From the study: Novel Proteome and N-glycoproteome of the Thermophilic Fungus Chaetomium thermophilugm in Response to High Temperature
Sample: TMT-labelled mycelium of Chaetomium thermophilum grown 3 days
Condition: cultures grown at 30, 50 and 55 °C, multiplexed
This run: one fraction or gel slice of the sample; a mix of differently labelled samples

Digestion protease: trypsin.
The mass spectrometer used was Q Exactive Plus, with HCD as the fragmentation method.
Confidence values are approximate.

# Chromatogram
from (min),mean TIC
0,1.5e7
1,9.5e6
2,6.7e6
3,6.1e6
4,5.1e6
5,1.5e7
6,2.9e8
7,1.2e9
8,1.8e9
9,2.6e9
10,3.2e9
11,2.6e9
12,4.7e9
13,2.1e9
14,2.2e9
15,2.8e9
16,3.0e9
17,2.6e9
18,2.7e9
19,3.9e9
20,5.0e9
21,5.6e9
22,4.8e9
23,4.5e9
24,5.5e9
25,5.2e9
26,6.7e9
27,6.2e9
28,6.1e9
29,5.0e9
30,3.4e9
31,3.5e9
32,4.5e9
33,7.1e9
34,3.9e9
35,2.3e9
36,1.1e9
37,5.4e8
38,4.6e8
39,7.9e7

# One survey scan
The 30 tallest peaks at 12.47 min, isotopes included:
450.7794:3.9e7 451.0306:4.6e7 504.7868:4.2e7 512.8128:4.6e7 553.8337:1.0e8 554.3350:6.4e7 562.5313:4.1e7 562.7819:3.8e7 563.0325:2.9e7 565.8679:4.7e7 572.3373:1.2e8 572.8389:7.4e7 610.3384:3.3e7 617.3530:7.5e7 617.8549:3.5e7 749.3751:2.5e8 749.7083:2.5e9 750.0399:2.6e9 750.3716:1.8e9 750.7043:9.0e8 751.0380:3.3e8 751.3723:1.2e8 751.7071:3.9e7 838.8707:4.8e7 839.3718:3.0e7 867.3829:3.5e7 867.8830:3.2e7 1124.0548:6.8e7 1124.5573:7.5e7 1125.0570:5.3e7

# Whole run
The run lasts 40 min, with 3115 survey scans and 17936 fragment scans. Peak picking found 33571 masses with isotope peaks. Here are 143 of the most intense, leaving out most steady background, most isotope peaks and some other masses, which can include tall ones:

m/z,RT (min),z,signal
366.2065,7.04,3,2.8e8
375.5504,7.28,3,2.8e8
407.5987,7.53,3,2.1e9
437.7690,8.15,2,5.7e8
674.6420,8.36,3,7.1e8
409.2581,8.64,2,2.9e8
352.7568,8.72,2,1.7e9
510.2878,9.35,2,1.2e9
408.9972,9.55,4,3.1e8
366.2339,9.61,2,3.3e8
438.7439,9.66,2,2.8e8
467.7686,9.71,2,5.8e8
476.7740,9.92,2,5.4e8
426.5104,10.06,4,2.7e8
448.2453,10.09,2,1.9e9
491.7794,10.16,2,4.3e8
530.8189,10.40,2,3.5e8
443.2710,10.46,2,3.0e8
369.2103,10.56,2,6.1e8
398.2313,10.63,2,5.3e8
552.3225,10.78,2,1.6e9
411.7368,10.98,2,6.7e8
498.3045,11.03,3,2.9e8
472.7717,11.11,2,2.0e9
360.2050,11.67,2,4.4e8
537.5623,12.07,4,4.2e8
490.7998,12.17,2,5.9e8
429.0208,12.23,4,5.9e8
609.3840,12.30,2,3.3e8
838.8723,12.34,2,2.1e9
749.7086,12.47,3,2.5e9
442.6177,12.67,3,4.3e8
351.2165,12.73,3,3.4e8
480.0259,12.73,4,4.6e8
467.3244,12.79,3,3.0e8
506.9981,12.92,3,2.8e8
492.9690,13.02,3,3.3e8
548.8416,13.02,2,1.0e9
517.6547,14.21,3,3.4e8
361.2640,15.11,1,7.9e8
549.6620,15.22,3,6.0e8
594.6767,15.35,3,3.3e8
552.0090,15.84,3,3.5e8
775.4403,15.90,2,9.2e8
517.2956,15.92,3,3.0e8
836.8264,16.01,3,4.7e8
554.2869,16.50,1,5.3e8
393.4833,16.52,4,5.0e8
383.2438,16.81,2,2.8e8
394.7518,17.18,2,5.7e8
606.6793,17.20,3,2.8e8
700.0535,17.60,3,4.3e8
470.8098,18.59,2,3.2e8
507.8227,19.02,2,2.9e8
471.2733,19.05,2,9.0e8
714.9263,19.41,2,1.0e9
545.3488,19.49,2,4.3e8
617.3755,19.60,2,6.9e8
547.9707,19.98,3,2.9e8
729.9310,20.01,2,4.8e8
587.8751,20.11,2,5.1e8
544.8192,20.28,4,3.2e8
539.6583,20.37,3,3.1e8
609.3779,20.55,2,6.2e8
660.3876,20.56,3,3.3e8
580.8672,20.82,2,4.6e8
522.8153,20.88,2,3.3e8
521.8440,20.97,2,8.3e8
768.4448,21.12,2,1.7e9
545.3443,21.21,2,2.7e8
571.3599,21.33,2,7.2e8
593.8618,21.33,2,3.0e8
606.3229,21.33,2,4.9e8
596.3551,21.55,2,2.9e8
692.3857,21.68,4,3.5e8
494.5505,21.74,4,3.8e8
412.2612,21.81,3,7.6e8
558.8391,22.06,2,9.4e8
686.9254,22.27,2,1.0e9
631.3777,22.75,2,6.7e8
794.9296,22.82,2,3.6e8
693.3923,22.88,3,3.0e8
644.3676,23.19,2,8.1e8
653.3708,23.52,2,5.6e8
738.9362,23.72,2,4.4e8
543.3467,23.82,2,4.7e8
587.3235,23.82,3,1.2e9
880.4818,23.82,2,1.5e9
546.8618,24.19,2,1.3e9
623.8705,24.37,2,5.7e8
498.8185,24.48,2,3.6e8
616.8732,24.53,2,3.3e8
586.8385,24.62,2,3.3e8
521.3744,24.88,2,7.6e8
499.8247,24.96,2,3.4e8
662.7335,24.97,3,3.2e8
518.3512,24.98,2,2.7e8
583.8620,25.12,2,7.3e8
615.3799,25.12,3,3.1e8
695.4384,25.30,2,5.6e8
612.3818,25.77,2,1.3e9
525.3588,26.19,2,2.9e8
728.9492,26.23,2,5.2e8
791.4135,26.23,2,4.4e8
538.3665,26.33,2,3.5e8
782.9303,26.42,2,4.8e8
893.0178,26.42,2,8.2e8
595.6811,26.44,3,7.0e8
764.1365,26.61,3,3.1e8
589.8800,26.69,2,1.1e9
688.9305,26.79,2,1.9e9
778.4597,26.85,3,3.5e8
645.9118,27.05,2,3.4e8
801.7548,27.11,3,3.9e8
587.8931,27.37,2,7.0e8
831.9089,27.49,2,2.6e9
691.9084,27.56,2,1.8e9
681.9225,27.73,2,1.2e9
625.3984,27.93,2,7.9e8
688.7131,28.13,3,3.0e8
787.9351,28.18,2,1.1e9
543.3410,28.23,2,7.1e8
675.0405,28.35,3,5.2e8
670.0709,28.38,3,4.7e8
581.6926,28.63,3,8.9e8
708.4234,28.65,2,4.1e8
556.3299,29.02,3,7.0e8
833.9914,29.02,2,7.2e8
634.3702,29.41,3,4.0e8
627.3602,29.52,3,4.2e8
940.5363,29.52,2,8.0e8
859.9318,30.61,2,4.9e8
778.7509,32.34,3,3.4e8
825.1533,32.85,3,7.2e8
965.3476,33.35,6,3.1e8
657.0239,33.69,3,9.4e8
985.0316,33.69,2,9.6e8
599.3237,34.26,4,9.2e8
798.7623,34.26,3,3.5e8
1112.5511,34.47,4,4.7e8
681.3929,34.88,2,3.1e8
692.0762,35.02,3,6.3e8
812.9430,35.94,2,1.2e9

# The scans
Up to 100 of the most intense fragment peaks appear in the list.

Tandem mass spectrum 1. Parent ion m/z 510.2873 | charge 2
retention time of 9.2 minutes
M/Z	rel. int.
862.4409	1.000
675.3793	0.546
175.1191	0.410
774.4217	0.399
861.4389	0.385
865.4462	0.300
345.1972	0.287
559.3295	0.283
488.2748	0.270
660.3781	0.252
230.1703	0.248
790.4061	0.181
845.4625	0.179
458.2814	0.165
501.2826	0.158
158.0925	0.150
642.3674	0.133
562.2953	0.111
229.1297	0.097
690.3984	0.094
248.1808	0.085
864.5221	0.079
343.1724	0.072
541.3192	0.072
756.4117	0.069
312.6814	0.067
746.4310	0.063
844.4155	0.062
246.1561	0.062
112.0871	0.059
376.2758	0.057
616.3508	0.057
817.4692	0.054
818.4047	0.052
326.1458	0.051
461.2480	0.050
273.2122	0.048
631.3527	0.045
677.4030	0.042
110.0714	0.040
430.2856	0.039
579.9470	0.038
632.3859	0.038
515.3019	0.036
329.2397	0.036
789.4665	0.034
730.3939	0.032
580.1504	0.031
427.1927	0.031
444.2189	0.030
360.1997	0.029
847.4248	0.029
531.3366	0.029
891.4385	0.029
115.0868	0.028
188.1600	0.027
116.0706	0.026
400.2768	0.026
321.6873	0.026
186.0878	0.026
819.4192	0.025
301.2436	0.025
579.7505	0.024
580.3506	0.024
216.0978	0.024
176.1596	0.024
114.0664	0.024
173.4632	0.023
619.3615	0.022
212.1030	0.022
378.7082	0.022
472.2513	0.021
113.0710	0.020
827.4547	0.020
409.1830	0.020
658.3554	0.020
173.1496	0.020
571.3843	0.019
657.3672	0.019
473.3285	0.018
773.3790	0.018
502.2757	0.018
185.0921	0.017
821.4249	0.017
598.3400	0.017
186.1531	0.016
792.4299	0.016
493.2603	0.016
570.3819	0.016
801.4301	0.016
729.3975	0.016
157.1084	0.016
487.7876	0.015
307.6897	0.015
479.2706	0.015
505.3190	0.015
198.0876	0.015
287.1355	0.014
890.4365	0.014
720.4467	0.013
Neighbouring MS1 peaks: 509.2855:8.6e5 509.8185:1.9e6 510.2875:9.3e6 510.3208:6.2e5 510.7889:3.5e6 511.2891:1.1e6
Peak annotations: 112.09 [imm. R-NH3]; 157.11 [y1-H2O]; 158.09 [y1-NH3]; 175.12 [y1]; 186.09 [internal NA]; 198.09 [internal TN-H2O]; 216.10 [internal TN]; 229.13 [y2-NH3]; 230.17 [tag ion]; 246.16 [y2]; 287.14 [internal TNA]; 343.17 [y3-NH3]; 345.20 [b1]; 360.20 [y3]; 430.29 [a2]; 444.22 [y4-NH3]; 458.28 [b2]; 461.25 [y4]; 501.28 [parent-H2O++]; 531.34 [a3]; 541.32 [b3-H2O]; 559.33 [b3]; 562.30 [y5]; 632.39 [a4]; 642.37 [b4-H2O]; 657.37 [y6-H2O]; 658.36 [y6-NH3]; 660.38 [b4]; 675.38 [y6]; 746.43 [a5]; 756.41 [b5-H2O]; 774.42 [b5]; 827.45 [b6-H2O]; 845.46 [b6]
Top hit: (+229.16)-DLTTNAR [99%]

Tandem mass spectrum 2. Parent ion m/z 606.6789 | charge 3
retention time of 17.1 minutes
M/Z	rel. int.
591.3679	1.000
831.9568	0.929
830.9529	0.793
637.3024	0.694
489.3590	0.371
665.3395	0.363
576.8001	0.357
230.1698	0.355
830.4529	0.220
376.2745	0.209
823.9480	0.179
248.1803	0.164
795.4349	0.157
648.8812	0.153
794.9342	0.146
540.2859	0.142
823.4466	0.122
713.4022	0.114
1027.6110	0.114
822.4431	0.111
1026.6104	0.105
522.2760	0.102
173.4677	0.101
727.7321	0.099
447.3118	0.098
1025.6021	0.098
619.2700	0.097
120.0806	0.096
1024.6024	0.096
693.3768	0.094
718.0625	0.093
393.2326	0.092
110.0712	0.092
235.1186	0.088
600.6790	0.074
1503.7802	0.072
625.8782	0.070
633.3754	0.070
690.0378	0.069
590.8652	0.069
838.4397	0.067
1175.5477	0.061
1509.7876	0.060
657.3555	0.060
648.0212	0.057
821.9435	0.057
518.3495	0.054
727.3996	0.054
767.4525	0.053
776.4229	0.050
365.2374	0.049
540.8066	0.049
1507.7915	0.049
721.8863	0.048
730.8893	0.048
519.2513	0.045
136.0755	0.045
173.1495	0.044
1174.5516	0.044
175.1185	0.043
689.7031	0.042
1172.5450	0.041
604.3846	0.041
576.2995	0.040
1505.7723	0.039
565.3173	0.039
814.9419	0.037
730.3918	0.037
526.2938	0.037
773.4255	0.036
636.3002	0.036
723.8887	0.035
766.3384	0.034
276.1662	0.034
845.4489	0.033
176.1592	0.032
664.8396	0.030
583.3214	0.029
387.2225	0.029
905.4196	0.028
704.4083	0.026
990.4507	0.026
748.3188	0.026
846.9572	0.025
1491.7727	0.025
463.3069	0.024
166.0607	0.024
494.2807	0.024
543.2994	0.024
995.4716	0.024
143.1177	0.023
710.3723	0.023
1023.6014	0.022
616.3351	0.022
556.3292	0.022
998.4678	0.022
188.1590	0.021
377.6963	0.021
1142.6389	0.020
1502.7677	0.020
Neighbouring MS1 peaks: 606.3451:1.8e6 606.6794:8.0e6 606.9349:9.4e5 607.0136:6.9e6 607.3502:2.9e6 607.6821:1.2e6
Peak annotations: 136.08 [imm. Y]; 230.17 [tag ion]; 365.24 [a1]; 376.27 [y1]; 393.23 [b1]; 489.36 [y2]; 494.28 [a2]; 522.28 [b2]; 526.29 [b5++]; 591.37 [y6++]; 600.68 [parent-H2O+++]; 604.38 [y3]; 637.30 [b3]; 648.88 [y7++]; 665.34 [b7++]; 693.38 [internal N(+0.98)GK(+229.16)Y]; 713.40 [y8++]; 721.89 [b8++]; 767.45 [y4]
Top hit: (+229.16)-YEN(+0.98)GK(+229.16)YDIK(+229.16) [99%]

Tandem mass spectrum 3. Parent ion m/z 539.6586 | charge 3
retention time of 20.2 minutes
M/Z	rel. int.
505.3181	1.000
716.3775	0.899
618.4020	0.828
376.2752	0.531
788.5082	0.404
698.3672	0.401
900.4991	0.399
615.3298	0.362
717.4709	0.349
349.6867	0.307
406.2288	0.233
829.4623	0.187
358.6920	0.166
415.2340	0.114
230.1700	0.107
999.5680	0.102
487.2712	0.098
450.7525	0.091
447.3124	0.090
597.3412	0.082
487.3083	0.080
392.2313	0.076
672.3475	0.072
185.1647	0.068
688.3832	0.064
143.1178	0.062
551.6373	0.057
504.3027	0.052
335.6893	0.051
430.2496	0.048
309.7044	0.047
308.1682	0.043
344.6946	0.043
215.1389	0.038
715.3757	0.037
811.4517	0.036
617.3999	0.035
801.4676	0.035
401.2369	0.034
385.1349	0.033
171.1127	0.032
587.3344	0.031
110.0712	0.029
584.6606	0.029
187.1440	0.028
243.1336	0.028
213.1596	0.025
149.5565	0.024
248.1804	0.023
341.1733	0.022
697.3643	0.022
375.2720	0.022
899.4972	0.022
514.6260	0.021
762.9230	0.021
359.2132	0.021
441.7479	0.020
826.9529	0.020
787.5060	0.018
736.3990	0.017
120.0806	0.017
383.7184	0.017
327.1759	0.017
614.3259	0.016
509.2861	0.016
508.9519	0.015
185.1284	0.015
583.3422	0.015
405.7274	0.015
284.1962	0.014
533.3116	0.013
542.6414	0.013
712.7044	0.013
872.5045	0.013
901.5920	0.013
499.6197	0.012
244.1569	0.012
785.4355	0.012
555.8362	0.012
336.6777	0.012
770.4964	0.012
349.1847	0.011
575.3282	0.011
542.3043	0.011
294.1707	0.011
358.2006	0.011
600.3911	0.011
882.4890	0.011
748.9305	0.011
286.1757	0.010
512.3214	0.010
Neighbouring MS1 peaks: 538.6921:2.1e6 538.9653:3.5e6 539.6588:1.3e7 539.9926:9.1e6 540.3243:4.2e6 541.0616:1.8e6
Peak annotations: 143.12 [internal AV-CO]; 171.11 [internal AV]; 185.13 [internal IA]; 185.16 [internal VI-CO]; 187.14 [internal TI-CO]; 213.16 [internal VI]; 215.14 [internal TI]; 230.17 [tag ion]; 243.13 [internal IE]; 244.16 [y2-H2O++]; 284.20 [internal IAV]; 286.18 [internal TIA]; 309.70 [y3++]; 359.21 [b1]; 376.28 [y1]; 430.25 [b2]; 487.27 [b3]; 487.31 [y2-H2O]; 505.32 [y2]; 587.33 [a4]; 600.39 [y3-H2O]; 615.33 [b4]; 618.40 [y3]; 688.38 [a5]; 698.37 [b5-H2O]; 716.38 [b5]; 717.47 [y4]; 770.50 [y5-H2O]; 788.51 [y5]; 801.47 [a6]; 811.45 [b6-H2O]; 829.46 [b6]; 872.50 [a7]; 882.49 [b7-H2O]; 900.50 [b7]; 901.59 [y6]; 999.57 [b8]
Top hit: (+229.16)-EAGQTIAVIEK(+229.16) [99%]

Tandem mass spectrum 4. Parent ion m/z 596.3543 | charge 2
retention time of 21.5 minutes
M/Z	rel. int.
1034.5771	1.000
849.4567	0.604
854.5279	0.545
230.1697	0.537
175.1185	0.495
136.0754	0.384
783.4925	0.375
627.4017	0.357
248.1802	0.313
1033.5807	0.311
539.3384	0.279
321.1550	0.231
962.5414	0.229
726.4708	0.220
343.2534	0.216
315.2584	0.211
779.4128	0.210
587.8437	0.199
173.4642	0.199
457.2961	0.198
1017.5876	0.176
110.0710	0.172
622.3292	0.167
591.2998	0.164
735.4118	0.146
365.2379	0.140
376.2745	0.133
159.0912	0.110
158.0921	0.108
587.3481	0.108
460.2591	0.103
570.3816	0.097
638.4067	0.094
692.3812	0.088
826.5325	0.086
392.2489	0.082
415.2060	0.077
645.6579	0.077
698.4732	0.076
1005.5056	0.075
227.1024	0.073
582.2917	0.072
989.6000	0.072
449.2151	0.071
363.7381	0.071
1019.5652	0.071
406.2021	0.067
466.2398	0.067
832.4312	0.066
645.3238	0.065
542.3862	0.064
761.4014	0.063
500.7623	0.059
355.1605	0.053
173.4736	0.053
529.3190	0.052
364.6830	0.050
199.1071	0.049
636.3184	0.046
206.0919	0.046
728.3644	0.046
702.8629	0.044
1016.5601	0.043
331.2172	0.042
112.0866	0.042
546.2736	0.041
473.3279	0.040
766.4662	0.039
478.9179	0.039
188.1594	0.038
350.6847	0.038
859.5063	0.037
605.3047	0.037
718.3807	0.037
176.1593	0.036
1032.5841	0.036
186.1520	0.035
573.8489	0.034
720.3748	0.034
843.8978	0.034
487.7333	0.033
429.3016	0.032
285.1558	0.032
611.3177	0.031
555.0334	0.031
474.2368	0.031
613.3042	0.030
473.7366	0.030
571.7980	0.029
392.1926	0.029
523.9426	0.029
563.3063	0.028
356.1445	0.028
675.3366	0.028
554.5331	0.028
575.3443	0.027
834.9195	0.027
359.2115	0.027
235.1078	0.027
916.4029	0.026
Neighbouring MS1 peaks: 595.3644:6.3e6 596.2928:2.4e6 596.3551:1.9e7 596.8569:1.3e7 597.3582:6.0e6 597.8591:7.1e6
Peak annotations: 112.09 [imm. R-NH3]; 136.08 [imm. Y]; 158.09 [y1-NH3]; 175.12 [y1]; 230.17 [tag ion]; 235.11 [internal AY]; 285.16 [internal NLG]; 315.26 [a1]; 321.16 [y2-NH3]; 343.25 [b1]; 392.19 [y3-NH3]; 429.30 [a2]; 449.22 [y4-NH3]; 457.30 [b2]; 466.24 [y4]; 542.39 [a3]; 570.38 [b3]; 587.35 [parent-H2O++]; 587.84 [parent-NH3++]; 605.30 [y6-NH3]; 622.33 [y6]; 627.40 [b4]; 698.47 [a5]; 718.38 [y7-NH3]; 726.47 [b5]; 735.41 [y7]; 766.47 [b6-NH3]; 783.49 [b6]; 826.53 [a7]; 832.43 [y8-NH3]; 849.46 [y8]; 854.53 [b7]; 989.60 [a8]; 1017.59 [b8]
Top hit: (+229.16)-INLGVGAYR [99%]

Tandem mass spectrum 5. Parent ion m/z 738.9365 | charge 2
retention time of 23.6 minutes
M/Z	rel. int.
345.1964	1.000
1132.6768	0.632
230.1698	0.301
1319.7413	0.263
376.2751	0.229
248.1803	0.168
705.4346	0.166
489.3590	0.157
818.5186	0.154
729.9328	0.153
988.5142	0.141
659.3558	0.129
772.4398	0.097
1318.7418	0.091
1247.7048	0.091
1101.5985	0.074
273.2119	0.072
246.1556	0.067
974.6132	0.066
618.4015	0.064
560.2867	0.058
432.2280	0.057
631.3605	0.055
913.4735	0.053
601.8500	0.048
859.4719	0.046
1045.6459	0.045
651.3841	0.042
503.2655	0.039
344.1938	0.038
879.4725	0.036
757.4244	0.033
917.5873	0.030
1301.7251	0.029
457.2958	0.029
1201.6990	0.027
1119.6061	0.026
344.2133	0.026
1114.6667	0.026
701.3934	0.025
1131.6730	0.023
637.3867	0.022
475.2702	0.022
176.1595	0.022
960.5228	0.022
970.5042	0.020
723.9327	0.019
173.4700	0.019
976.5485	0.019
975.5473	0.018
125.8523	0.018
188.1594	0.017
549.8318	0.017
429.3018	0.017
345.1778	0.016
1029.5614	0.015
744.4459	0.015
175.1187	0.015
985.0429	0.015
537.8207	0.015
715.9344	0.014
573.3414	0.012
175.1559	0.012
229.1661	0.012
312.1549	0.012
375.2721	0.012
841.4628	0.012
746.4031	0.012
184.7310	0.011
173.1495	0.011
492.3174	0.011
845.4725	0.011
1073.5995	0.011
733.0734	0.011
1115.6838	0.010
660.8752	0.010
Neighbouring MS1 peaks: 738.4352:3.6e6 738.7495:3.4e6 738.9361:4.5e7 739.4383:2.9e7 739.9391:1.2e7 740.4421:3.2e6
Peak annotations: 230.17 [tag ion]; 345.20 [b1]; 376.28 [y1]; 432.23 [b2]; 475.27 [a3]; 489.36 [y2]; 503.27 [b3]; 560.29 [b4]; 618.40 [y3]; 631.36 [a5]; 659.36 [b5]; 705.43 [y4]; 729.93 [parent-H2O++]; 744.45 [a6]; 772.44 [b6]; 818.52 [y5]; 841.46 [b7-H2O]; 859.47 [b7]; 917.59 [y6]; 960.52 [a8]; 970.50 [b8-H2O]; 974.61 [y7]; 988.51 [b8]; 1045.65 [y8]; 1073.60 [a9]; 1101.60 [b9]; 1114.67 [y9-H2O]; 1132.68 [y9]
Top hit: (+229.16)-N(+0.98)SAGVLSEIK(+229.16) [99%]

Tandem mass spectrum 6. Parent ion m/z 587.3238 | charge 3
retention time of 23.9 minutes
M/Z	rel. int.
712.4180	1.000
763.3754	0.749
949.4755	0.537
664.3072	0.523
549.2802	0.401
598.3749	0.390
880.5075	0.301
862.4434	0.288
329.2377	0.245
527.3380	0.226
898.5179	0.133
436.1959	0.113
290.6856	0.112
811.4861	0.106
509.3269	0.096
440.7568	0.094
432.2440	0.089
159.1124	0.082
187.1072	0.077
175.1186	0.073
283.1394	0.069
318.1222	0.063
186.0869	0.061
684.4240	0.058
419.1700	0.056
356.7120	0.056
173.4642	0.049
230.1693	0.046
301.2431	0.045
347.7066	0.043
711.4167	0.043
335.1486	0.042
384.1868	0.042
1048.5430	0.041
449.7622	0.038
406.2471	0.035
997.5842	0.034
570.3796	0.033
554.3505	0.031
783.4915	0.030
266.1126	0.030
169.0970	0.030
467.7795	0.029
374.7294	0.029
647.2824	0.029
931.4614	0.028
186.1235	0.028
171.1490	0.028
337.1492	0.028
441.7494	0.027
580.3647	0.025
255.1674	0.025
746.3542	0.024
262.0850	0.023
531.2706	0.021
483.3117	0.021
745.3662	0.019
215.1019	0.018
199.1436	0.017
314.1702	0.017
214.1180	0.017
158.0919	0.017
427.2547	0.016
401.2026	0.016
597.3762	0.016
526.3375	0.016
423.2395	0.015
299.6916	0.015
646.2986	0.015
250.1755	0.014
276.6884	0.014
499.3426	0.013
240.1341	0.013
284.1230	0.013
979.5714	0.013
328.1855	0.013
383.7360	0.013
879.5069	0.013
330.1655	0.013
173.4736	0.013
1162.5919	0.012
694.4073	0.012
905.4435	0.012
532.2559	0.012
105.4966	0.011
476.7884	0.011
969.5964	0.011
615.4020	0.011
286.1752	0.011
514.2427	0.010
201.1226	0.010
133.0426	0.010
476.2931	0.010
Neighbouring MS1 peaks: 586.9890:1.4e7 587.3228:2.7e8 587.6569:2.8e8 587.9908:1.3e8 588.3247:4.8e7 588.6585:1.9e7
Peak annotations: 133.04 [imm. C(cam)]; 158.09 [y1-NH3]; 159.11 [internal VS-CO]; 169.10 [internal VS-H2O]; 171.15 [internal VV-CO]; 175.12 [y1]; 186.09 [internal AN]; 186.12 [internal NV-CO]; 187.11 [internal VS]; 199.14 [internal VV]; 214.12 [internal NV]; 215.10 [internal VD]; 230.17 [tag ion]; 262.09 [internal TC(+57.02)]; 286.18 [internal VSV]; 301.24 [a1]; 314.17 [internal VVD]; 318.12 [y2-NH3]; 328.19 [internal VDL]; 329.24 [b1]; 330.17 [internal DLT]; 335.15 [y2]; 384.19 [internal PTAN]; 401.20 [internal SVVD]; 419.17 [y3-NH3]; 427.25 [internal VVDL]; 436.20 [y3]; 499.34 [a3]; 509.33 [b3-H2O]; 527.34 [b3]; 531.27 [y4-H2O]; 532.26 [y4-NH3]; 549.28 [y4]; 570.38 [a4]; 580.36 [b4-H2O]; 598.37 [b4]; 646.30 [y5-H2O]; 647.28 [y5-NH3]; 664.31 [y5]; 684.42 [a5]; 694.41 [b5-H2O]; 712.42 [b5]; 745.37 [y6-H2O]; 746.35 [y6-NH3]; 763.38 [y6]; 783.49 [a6]; 811.49 [b6]; 862.44 [y7]; 880.51 [b7-H2O]; 898.52 [b7]; 931.46 [y8-H2O]; 949.48 [y8]; 969.60 [a8]; 979.57 [b8-H2O]; 997.58 [b8]; 1048.54 [y9]; 1162.59 [y10]
Top hit: (+229.16)-VPTANVSVVDLTC(+57.02)R [99%]

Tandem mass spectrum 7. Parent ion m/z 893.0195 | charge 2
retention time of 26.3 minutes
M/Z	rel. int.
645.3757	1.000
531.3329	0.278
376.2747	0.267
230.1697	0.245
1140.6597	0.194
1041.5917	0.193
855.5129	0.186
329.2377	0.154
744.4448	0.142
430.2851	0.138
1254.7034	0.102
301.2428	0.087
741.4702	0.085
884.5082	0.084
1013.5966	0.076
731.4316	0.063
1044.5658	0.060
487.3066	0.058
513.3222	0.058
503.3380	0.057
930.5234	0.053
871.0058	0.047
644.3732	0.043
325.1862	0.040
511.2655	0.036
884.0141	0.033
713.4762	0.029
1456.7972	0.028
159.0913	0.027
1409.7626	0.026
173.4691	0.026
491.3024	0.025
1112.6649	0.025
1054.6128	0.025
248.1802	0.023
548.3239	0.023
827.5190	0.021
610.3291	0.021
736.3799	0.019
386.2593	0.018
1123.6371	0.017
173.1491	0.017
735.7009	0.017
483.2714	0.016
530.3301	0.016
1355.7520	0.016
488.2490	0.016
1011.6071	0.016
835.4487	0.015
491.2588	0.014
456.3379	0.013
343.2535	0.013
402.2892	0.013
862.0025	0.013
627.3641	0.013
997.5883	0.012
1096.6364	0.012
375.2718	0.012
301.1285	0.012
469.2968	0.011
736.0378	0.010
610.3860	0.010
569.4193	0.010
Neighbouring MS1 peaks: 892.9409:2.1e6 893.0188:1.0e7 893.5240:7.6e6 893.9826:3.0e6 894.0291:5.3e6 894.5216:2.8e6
Peak annotations: 159.09 [imm. W]; 230.17 [tag ion]; 301.13 [internal NW]; 301.24 [a1]; 325.19 [internal PIN]; 329.24 [b1]; 376.27 [y1]; 402.29 [a2]; 430.29 [b2]; 491.30 [y2]; 503.34 [a3]; 511.27 [internal PINW]; 513.32 [b3-H2O]; 531.33 [b3]; 548.32 [y3]; 627.36 [y4-H2O]; 645.38 [y4]; 713.48 [a5]; 741.47 [b5]; 744.44 [y5]; 827.52 [a6]; 855.51 [b6]; 884.01 [parent-H2O++]; 884.51 [parent-NH3++]; 930.52 [y6]; 1013.60 [a7]; 1041.59 [b7]; 1044.57 [y7]; 1112.66 [a8]; 1123.64 [b8-NH3]; 1140.66 [b8]; 1254.70 [y9]; 1355.75 [y10]; 1409.76 [b11]; 1456.80 [y11]
Top hit: (+229.16)-VTTPINWVPGDK(+229.16) [99%]

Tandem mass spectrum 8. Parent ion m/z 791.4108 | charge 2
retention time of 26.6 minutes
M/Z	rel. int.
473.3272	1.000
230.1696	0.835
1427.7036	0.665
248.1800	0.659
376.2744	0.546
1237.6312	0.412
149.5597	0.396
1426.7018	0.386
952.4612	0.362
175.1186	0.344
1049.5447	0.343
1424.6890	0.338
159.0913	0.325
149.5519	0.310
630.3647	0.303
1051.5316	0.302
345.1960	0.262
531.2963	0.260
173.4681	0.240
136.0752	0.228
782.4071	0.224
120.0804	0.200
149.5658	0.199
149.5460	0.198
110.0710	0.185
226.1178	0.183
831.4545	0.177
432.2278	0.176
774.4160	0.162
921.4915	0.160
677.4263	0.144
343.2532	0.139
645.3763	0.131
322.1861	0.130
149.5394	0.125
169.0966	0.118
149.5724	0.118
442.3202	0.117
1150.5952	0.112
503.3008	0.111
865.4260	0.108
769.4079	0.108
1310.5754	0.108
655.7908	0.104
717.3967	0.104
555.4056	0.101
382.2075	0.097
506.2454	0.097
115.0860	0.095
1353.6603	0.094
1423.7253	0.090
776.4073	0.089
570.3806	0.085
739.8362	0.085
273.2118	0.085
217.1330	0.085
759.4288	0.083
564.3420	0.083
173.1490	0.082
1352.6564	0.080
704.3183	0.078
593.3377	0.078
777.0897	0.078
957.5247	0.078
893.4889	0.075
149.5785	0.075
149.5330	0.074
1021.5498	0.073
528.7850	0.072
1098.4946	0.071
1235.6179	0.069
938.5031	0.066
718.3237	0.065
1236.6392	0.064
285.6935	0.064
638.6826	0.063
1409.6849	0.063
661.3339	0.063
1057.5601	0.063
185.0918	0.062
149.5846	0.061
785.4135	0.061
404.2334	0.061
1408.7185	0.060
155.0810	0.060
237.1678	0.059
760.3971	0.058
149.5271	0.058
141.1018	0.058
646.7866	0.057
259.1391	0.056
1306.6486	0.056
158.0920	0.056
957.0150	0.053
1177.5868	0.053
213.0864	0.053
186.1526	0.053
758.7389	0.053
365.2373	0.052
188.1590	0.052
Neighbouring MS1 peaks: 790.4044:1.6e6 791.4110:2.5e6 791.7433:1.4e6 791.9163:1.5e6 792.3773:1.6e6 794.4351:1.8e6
Peak annotations: 120.08 [imm. F]; 158.09 [y1-NH3]; 159.09 [imm. W]; 175.12 [y1]; 230.17 [tag ion]; 259.14 [y2-NH3]; 345.20 [b1]; 404.23 [a2]; 432.23 [b2]; 503.30 [a3]; 531.30 [b3]; 630.36 [b4]; 661.33 [y5]; 717.40 [b5]; 774.42 [b6]; 782.41 [parent-H2O++]; 865.43 [y7]; 893.49 [a7]; 921.49 [b7]; 952.46 [y8]; 1021.55 [a8]; 1049.54 [b8]; 1051.53 [y9]; 1150.60 [y10]; 1235.62 [b9]; 1237.63 [y11]; 1306.65 [b10]
Top hit: (+229.16)-DSVVSGFQWATR [99%]

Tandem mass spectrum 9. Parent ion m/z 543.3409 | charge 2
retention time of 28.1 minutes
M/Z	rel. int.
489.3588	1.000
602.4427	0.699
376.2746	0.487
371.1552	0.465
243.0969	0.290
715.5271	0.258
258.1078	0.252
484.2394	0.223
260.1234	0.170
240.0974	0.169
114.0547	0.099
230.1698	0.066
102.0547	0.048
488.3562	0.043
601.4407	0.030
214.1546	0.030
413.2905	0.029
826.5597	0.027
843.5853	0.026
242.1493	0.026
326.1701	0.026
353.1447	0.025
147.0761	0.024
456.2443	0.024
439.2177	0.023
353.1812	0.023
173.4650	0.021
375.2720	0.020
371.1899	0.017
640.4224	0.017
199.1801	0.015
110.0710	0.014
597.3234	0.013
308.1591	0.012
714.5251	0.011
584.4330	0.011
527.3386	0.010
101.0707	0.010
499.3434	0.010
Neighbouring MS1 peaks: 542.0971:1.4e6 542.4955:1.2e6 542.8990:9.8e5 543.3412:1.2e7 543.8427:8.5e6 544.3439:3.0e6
Peak annotations: 101.07 [imm. Q]; 102.05 [imm. E]; 114.05 [b1]; 214.15 [internal QL-CO]; 230.17 [tag ion]; 240.10 [internal EQ-H2O]; 242.15 [internal QL]; 243.10 [b2]; 258.11 [internal EQ]; 353.14 [b3-H2O]; 353.18 [internal EQL-H2O]; 371.16 [b3]; 371.19 [internal EQL]; 376.27 [y1]; 456.24 [a4]; 484.24 [b4]; 489.36 [y2]; 584.43 [y3-H2O]; 597.32 [b5]; 602.44 [y3]; 715.53 [y4]; 826.56 [y5-NH3]; 843.59 [y5]
Top hit: (+42.01)-AEQLILK(+229.16) [99%]

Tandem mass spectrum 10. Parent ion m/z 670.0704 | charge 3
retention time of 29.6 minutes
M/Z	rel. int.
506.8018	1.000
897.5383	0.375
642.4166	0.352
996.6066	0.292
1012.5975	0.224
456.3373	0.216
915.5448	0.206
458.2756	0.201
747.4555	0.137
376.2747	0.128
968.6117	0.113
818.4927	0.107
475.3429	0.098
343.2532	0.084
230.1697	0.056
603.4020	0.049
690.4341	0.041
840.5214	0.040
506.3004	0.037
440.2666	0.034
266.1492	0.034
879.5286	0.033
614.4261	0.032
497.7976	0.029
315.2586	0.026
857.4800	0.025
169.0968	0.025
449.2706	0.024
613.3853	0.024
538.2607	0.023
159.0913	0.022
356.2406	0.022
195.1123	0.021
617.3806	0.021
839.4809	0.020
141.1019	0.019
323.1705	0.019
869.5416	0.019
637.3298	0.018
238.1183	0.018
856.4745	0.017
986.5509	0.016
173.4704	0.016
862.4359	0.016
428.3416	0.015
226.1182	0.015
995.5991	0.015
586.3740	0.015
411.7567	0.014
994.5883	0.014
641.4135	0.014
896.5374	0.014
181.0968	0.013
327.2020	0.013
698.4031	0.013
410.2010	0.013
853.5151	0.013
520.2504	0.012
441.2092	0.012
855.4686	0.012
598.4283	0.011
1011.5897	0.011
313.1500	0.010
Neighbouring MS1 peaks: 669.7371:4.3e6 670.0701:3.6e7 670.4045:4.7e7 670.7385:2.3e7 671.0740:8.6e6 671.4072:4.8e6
Peak annotations: 141.10 [internal PA-CO]; 159.09 [imm. W]; 169.10 [internal PA]; 195.11 [internal PP]; 226.12 [internal PAG]; 230.17 [tag ion]; 266.15 [internal PPA]; 313.15 [internal PAGS]; 315.26 [a1]; 323.17 [internal PPAG]; 343.25 [b1]; 376.27 [y1]; 410.20 [internal PPAGS]; 428.34 [a2]; 441.21 [internal PAGSQ]; 449.27 [y7-H2O++]; 456.34 [b2]; 458.28 [y7++]; 475.34 [y2]; 497.80 [y8-H2O++]; 506.80 [y8++]; 538.26 [internal PPAGSQ]; 586.37 [y3-NH3]; 603.40 [y3]; 614.43 [a3]; 642.42 [b3]; 690.43 [y4]; 747.46 [y5]; 818.49 [y6]; 840.52 [b5]; 869.54 [a6]; 879.53 [b6-H2O]; 897.54 [b6]; 915.54 [y7]; 968.61 [a7]; 994.59 [y8-H2O]; 995.60 [y8-H2O isotope]; 996.61 [b7]; 1012.60 [y8]
Top hit: (+229.16)-IIWPTGVPPAGSQVK(+229.16) [99%]

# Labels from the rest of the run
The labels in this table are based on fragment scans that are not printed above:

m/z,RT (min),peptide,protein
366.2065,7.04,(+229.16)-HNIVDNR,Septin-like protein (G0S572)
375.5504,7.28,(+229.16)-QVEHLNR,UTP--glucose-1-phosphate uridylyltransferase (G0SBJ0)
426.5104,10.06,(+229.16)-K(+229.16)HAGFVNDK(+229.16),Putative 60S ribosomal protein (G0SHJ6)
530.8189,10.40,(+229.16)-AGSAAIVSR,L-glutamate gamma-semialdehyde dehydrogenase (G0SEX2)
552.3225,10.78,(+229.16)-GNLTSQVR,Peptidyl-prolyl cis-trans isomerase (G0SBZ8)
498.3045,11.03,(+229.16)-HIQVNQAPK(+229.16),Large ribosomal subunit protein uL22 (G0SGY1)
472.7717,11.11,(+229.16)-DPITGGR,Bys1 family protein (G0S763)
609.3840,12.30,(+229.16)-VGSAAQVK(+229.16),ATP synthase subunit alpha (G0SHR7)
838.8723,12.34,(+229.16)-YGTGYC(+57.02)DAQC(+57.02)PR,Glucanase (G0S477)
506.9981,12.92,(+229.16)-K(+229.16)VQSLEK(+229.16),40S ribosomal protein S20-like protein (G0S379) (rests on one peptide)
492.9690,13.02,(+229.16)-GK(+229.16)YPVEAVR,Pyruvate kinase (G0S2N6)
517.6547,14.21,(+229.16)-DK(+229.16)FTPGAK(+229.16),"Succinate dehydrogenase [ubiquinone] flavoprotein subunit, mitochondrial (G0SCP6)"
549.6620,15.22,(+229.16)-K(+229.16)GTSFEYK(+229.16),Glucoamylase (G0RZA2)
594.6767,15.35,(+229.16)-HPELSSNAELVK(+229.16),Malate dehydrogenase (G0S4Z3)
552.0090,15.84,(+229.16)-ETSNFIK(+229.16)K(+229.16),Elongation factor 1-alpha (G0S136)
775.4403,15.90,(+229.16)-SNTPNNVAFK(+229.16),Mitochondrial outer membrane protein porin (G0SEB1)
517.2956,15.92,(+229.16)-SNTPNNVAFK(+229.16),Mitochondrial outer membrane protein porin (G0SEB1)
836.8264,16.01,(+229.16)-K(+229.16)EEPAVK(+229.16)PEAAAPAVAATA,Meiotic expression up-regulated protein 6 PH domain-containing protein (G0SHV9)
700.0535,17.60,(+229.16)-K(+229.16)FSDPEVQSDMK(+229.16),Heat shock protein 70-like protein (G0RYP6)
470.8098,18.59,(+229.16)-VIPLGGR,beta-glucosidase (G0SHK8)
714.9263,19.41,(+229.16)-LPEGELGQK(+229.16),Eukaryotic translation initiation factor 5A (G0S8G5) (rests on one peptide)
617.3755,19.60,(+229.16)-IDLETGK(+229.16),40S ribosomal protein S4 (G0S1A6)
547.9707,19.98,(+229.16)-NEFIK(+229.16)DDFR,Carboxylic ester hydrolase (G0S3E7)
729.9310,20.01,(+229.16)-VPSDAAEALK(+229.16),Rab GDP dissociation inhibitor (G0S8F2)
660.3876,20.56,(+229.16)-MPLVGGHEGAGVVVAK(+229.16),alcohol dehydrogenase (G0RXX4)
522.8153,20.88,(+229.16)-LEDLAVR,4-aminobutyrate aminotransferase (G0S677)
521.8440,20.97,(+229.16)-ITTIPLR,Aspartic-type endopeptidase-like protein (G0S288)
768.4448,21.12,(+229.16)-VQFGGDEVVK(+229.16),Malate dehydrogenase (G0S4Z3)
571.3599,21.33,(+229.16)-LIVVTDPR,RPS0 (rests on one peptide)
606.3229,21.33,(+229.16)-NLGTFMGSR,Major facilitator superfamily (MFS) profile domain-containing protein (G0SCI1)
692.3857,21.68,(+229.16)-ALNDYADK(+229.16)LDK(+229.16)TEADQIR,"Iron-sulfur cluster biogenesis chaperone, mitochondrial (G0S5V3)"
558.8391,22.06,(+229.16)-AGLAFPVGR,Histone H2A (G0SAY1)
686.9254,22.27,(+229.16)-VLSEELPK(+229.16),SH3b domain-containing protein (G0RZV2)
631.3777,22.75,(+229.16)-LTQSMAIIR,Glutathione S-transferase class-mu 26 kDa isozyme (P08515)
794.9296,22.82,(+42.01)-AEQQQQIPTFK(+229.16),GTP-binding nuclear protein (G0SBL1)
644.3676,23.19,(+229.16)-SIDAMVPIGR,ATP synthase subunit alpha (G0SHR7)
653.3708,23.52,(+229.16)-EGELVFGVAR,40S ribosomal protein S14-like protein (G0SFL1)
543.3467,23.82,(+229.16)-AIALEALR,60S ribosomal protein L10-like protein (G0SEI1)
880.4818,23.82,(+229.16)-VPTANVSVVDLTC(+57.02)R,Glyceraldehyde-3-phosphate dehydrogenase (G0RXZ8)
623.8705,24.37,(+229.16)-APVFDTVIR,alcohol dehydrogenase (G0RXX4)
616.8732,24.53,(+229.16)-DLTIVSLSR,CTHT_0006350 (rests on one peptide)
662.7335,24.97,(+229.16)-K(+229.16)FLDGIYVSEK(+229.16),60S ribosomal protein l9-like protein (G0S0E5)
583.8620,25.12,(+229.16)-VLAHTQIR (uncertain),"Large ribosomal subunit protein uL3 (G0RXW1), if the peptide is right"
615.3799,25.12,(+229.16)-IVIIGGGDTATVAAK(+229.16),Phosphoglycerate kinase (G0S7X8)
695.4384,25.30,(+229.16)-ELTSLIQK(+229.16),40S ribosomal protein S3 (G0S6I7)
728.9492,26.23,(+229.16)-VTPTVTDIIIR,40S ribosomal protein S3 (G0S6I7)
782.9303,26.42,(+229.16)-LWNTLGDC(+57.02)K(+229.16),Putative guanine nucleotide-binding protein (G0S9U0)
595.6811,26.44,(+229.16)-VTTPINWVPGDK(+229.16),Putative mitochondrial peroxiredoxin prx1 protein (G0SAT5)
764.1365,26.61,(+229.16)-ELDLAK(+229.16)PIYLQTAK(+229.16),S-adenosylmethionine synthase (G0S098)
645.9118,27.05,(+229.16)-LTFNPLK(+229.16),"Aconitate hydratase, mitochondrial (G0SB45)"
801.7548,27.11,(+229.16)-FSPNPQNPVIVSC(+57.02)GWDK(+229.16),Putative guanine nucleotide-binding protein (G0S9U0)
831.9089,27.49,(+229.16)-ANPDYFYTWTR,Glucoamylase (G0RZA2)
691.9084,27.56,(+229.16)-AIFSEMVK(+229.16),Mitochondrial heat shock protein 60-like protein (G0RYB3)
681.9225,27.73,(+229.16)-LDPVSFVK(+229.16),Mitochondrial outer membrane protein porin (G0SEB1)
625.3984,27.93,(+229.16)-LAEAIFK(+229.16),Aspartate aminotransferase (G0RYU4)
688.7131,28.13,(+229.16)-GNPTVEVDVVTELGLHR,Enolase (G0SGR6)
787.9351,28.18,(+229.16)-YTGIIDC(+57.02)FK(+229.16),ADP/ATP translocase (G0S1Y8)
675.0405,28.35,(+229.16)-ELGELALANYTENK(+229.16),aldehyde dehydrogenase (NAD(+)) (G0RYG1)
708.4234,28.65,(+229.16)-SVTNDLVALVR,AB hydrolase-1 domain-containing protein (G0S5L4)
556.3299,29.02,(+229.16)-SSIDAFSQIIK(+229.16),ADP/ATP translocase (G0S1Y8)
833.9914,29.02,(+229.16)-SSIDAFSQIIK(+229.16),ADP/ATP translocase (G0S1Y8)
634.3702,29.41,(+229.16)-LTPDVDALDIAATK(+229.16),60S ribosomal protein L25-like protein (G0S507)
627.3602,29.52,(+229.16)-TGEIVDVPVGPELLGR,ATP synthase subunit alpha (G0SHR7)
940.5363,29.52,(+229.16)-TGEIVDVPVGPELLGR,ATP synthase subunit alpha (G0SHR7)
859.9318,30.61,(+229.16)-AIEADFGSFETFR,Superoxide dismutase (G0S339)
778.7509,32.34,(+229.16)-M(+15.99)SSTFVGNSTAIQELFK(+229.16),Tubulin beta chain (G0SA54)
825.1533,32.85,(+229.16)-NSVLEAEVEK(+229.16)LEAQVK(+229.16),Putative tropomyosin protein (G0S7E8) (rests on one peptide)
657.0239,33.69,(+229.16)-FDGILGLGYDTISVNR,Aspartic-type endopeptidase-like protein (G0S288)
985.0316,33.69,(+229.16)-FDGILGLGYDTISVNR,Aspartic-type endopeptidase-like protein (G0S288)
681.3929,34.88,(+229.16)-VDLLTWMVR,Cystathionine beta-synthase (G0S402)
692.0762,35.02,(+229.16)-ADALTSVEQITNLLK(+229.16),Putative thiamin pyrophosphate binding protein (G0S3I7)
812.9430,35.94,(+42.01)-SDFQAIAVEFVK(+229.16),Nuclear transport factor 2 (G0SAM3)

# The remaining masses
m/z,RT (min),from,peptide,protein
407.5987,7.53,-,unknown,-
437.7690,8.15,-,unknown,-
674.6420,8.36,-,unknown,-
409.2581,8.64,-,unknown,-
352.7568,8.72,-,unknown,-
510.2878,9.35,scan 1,(+229.16)-DLTTNAR,Heat shock protein 70-like protein (G0RYP6)
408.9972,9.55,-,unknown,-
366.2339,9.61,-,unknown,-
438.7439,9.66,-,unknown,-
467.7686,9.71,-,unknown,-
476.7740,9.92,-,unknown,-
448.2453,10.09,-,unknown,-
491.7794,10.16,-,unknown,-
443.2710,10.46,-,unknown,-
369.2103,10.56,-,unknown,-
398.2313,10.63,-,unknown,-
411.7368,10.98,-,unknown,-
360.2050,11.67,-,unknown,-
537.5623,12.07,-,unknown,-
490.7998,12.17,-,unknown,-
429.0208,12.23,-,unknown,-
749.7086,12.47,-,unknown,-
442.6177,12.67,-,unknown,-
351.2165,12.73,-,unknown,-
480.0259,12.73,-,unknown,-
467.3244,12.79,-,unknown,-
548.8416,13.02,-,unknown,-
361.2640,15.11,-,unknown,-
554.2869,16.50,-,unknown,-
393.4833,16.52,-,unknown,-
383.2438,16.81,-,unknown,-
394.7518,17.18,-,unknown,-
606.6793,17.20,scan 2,(+229.16)-YEN(+0.98)GK(+229.16)YDIK(+229.16),malE
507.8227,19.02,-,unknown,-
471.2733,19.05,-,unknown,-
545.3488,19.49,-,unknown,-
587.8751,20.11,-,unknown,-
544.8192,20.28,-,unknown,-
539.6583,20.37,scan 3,(+229.16)-EAGQTIAVIEK(+229.16),Triosephosphate isomerase (G0S613)
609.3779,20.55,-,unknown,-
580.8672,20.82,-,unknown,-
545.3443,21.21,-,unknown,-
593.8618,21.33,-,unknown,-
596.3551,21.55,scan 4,(+229.16)-INLGVGAYR,Aspartate aminotransferase (G0RYU4)
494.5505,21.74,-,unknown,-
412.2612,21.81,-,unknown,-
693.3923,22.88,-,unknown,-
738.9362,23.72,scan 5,(+229.16)-N(+0.98)SAGVLSEIK(+229.16),Glucanase (G0S477)
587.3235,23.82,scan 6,(+229.16)-VPTANVSVVDLTC(+57.02)R,Glyceraldehyde-3-phosphate dehydrogenase (G0RXZ8)
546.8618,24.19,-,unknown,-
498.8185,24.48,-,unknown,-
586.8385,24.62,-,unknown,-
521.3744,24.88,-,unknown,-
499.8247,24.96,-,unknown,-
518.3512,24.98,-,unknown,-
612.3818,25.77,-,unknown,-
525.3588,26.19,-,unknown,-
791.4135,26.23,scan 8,(+229.16)-DSVVSGFQWATR,Elongation factor 2 (G0S5T7)
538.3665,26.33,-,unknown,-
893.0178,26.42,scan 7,(+229.16)-VTTPINWVPGDK(+229.16),Putative mitochondrial peroxiredoxin prx1 protein (G0SAT5)
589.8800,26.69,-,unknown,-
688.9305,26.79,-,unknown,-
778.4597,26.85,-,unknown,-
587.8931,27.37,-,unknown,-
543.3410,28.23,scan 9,(+42.01)-AEQLILK(+229.16),Putative guanine nucleotide-binding protein (G0S9U0)
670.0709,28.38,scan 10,(+229.16)-IIWPTGVPPAGSQVK(+229.16),Bys1 family protein (G0S763)
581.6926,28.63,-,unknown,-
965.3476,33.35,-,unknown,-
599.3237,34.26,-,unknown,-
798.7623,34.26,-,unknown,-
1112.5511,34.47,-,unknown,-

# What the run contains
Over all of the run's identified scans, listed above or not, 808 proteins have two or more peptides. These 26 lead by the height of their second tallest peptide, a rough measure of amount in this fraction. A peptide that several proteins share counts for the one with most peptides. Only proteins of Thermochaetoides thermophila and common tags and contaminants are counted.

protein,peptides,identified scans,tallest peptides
"Mitochondrial outer membrane protein porin (CTHT_0063120, G0SEB1, Chaetomium thermophilum)",5,10,1.2e9 9.2e8 2.1e7
"Aspartic-type endopeptidase-like protein (CTHT_0016370, G0S288, Chaetomium thermophilum)",5,14,9.6e8 8.3e8 3.1e7
"ATP synthase subunit alpha (CTHT_0073120, G0SHR7, Chaetomium thermophilum)",10,29,8.1e8 8.0e8 3.3e8
"ADP/ATP translocase (CTHT_0015330, G0S1Y8, Chaetomium thermophilum)",4,17,1.1e9 7.2e8 1.8e8
"Glucoamylase (CTHT_0002240, G0RZA2, Chaetomium thermophilum)",22,46,2.6e9 6.0e8 4.8e7
"Heat shock protein 70-like protein (CTHT_0007430, G0RYP6, Chaetomium thermophilum)",14,30,1.2e9 5.2e8 4.3e8
"40S ribosomal protein S3 (CTHT_0026360, G0S6I7, Chaetomium thermophilum)",5,10,5.6e8 5.2e8 1.1e7
"Putative guanine nucleotide-binding protein (CTHT_0047160, G0S9U0, Chaetomium thermophilum)",4,14,7.1e8 4.8e8 3.9e8
"Bys1 family protein (CTHT_0027570, G0S763, Chaetomium thermophilum)",6,38,2.0e9 4.7e8 5.5e7
"Glucanase (CTHT_0031000, G0S477, Chaetomium thermophilum)",17,43,2.1e9 4.4e8 1.3e8
"alcohol dehydrogenase (CTHT_0004620, G0RXX4, Chaetomium thermophilum)",6,19,5.7e8 3.3e8 3.5e7
"Malate dehydrogenase (CTHT_0032190, G0S4Z3, Chaetomium thermophilum)",7,15,1.7e9 3.3e8 5.3e6
"Aspartate aminotransferase (CTHT_0000600, G0RYU4, Chaetomium thermophilum)",7,11,7.9e8 2.9e8 9.5e6
"Elongation factor 2 (CTHT_0033570, G0S5T7, Chaetomium thermophilum)",15,28,4.4e8 2.2e8 9.2e7
"Cystathionine beta-synthase (CTHT_0022050, G0S402, Chaetomium thermophilum)",7,16,3.1e8 2.2e8 1.8e8
"peptidylprolyl isomerase (CTHT_0046150, G0S9J9, Chaetomium thermophilum)",3,6,2.6e8 2.2e8 3.8e7
"Enolase (CTHT_0067300, G0SGR6, Chaetomium thermophilum)",8,24,3.0e8 2.1e8 2.0e7
"SH3b domain-containing protein (CTHT_0004310, G0RZV2, Chaetomium thermophilum)",3,10,1.0e9 2.0e8 2.3e6
"Putative 60S ribosomal protein (CTHT_0070250, G0SHJ6, Chaetomium thermophilum)",2,6,2.7e8 2.0e8
"Phosphoglycerate kinase (CTHT_0037370, G0S7X8, Chaetomium thermophilum)",8,36,3.1e8 1.9e8 5.0e7
"Putative fatty acid binding protein (CTHT_0038410, G0S8K5, Chaetomium thermophilum)",3,6,2.1e8 1.9e8 2.1e7
"Elongation factor 1-alpha (CTHT_0012210, G0S136, Chaetomium thermophilum)",13,39,3.5e8 1.7e8 1.0e8
"4-aminobutyrate aminotransferase (CTHT_0025770, G0S677, Chaetomium thermophilum)",4,7,3.3e8 1.7e8 5.1e7
"Maltose/maltodextrin-binding periplasmic protein (malE, P0AEX9, Escherichia coli)",4,10,2.8e8 1.6e8 1.6e7
"Succinate dehydrogenase [ubiquinone] flavoprotein subunit, mitochondrial (CTHT_0057970, G0SCP6, Chaetomium thermophilum)",4,9,3.4e8 1.5e8 9.0e7
"Acetyl-CoA hydrolase (CTHT_0015140, G0S1X1, Chaetomium thermophilum)",9,14,1.8e8 1.3e8 1.2e8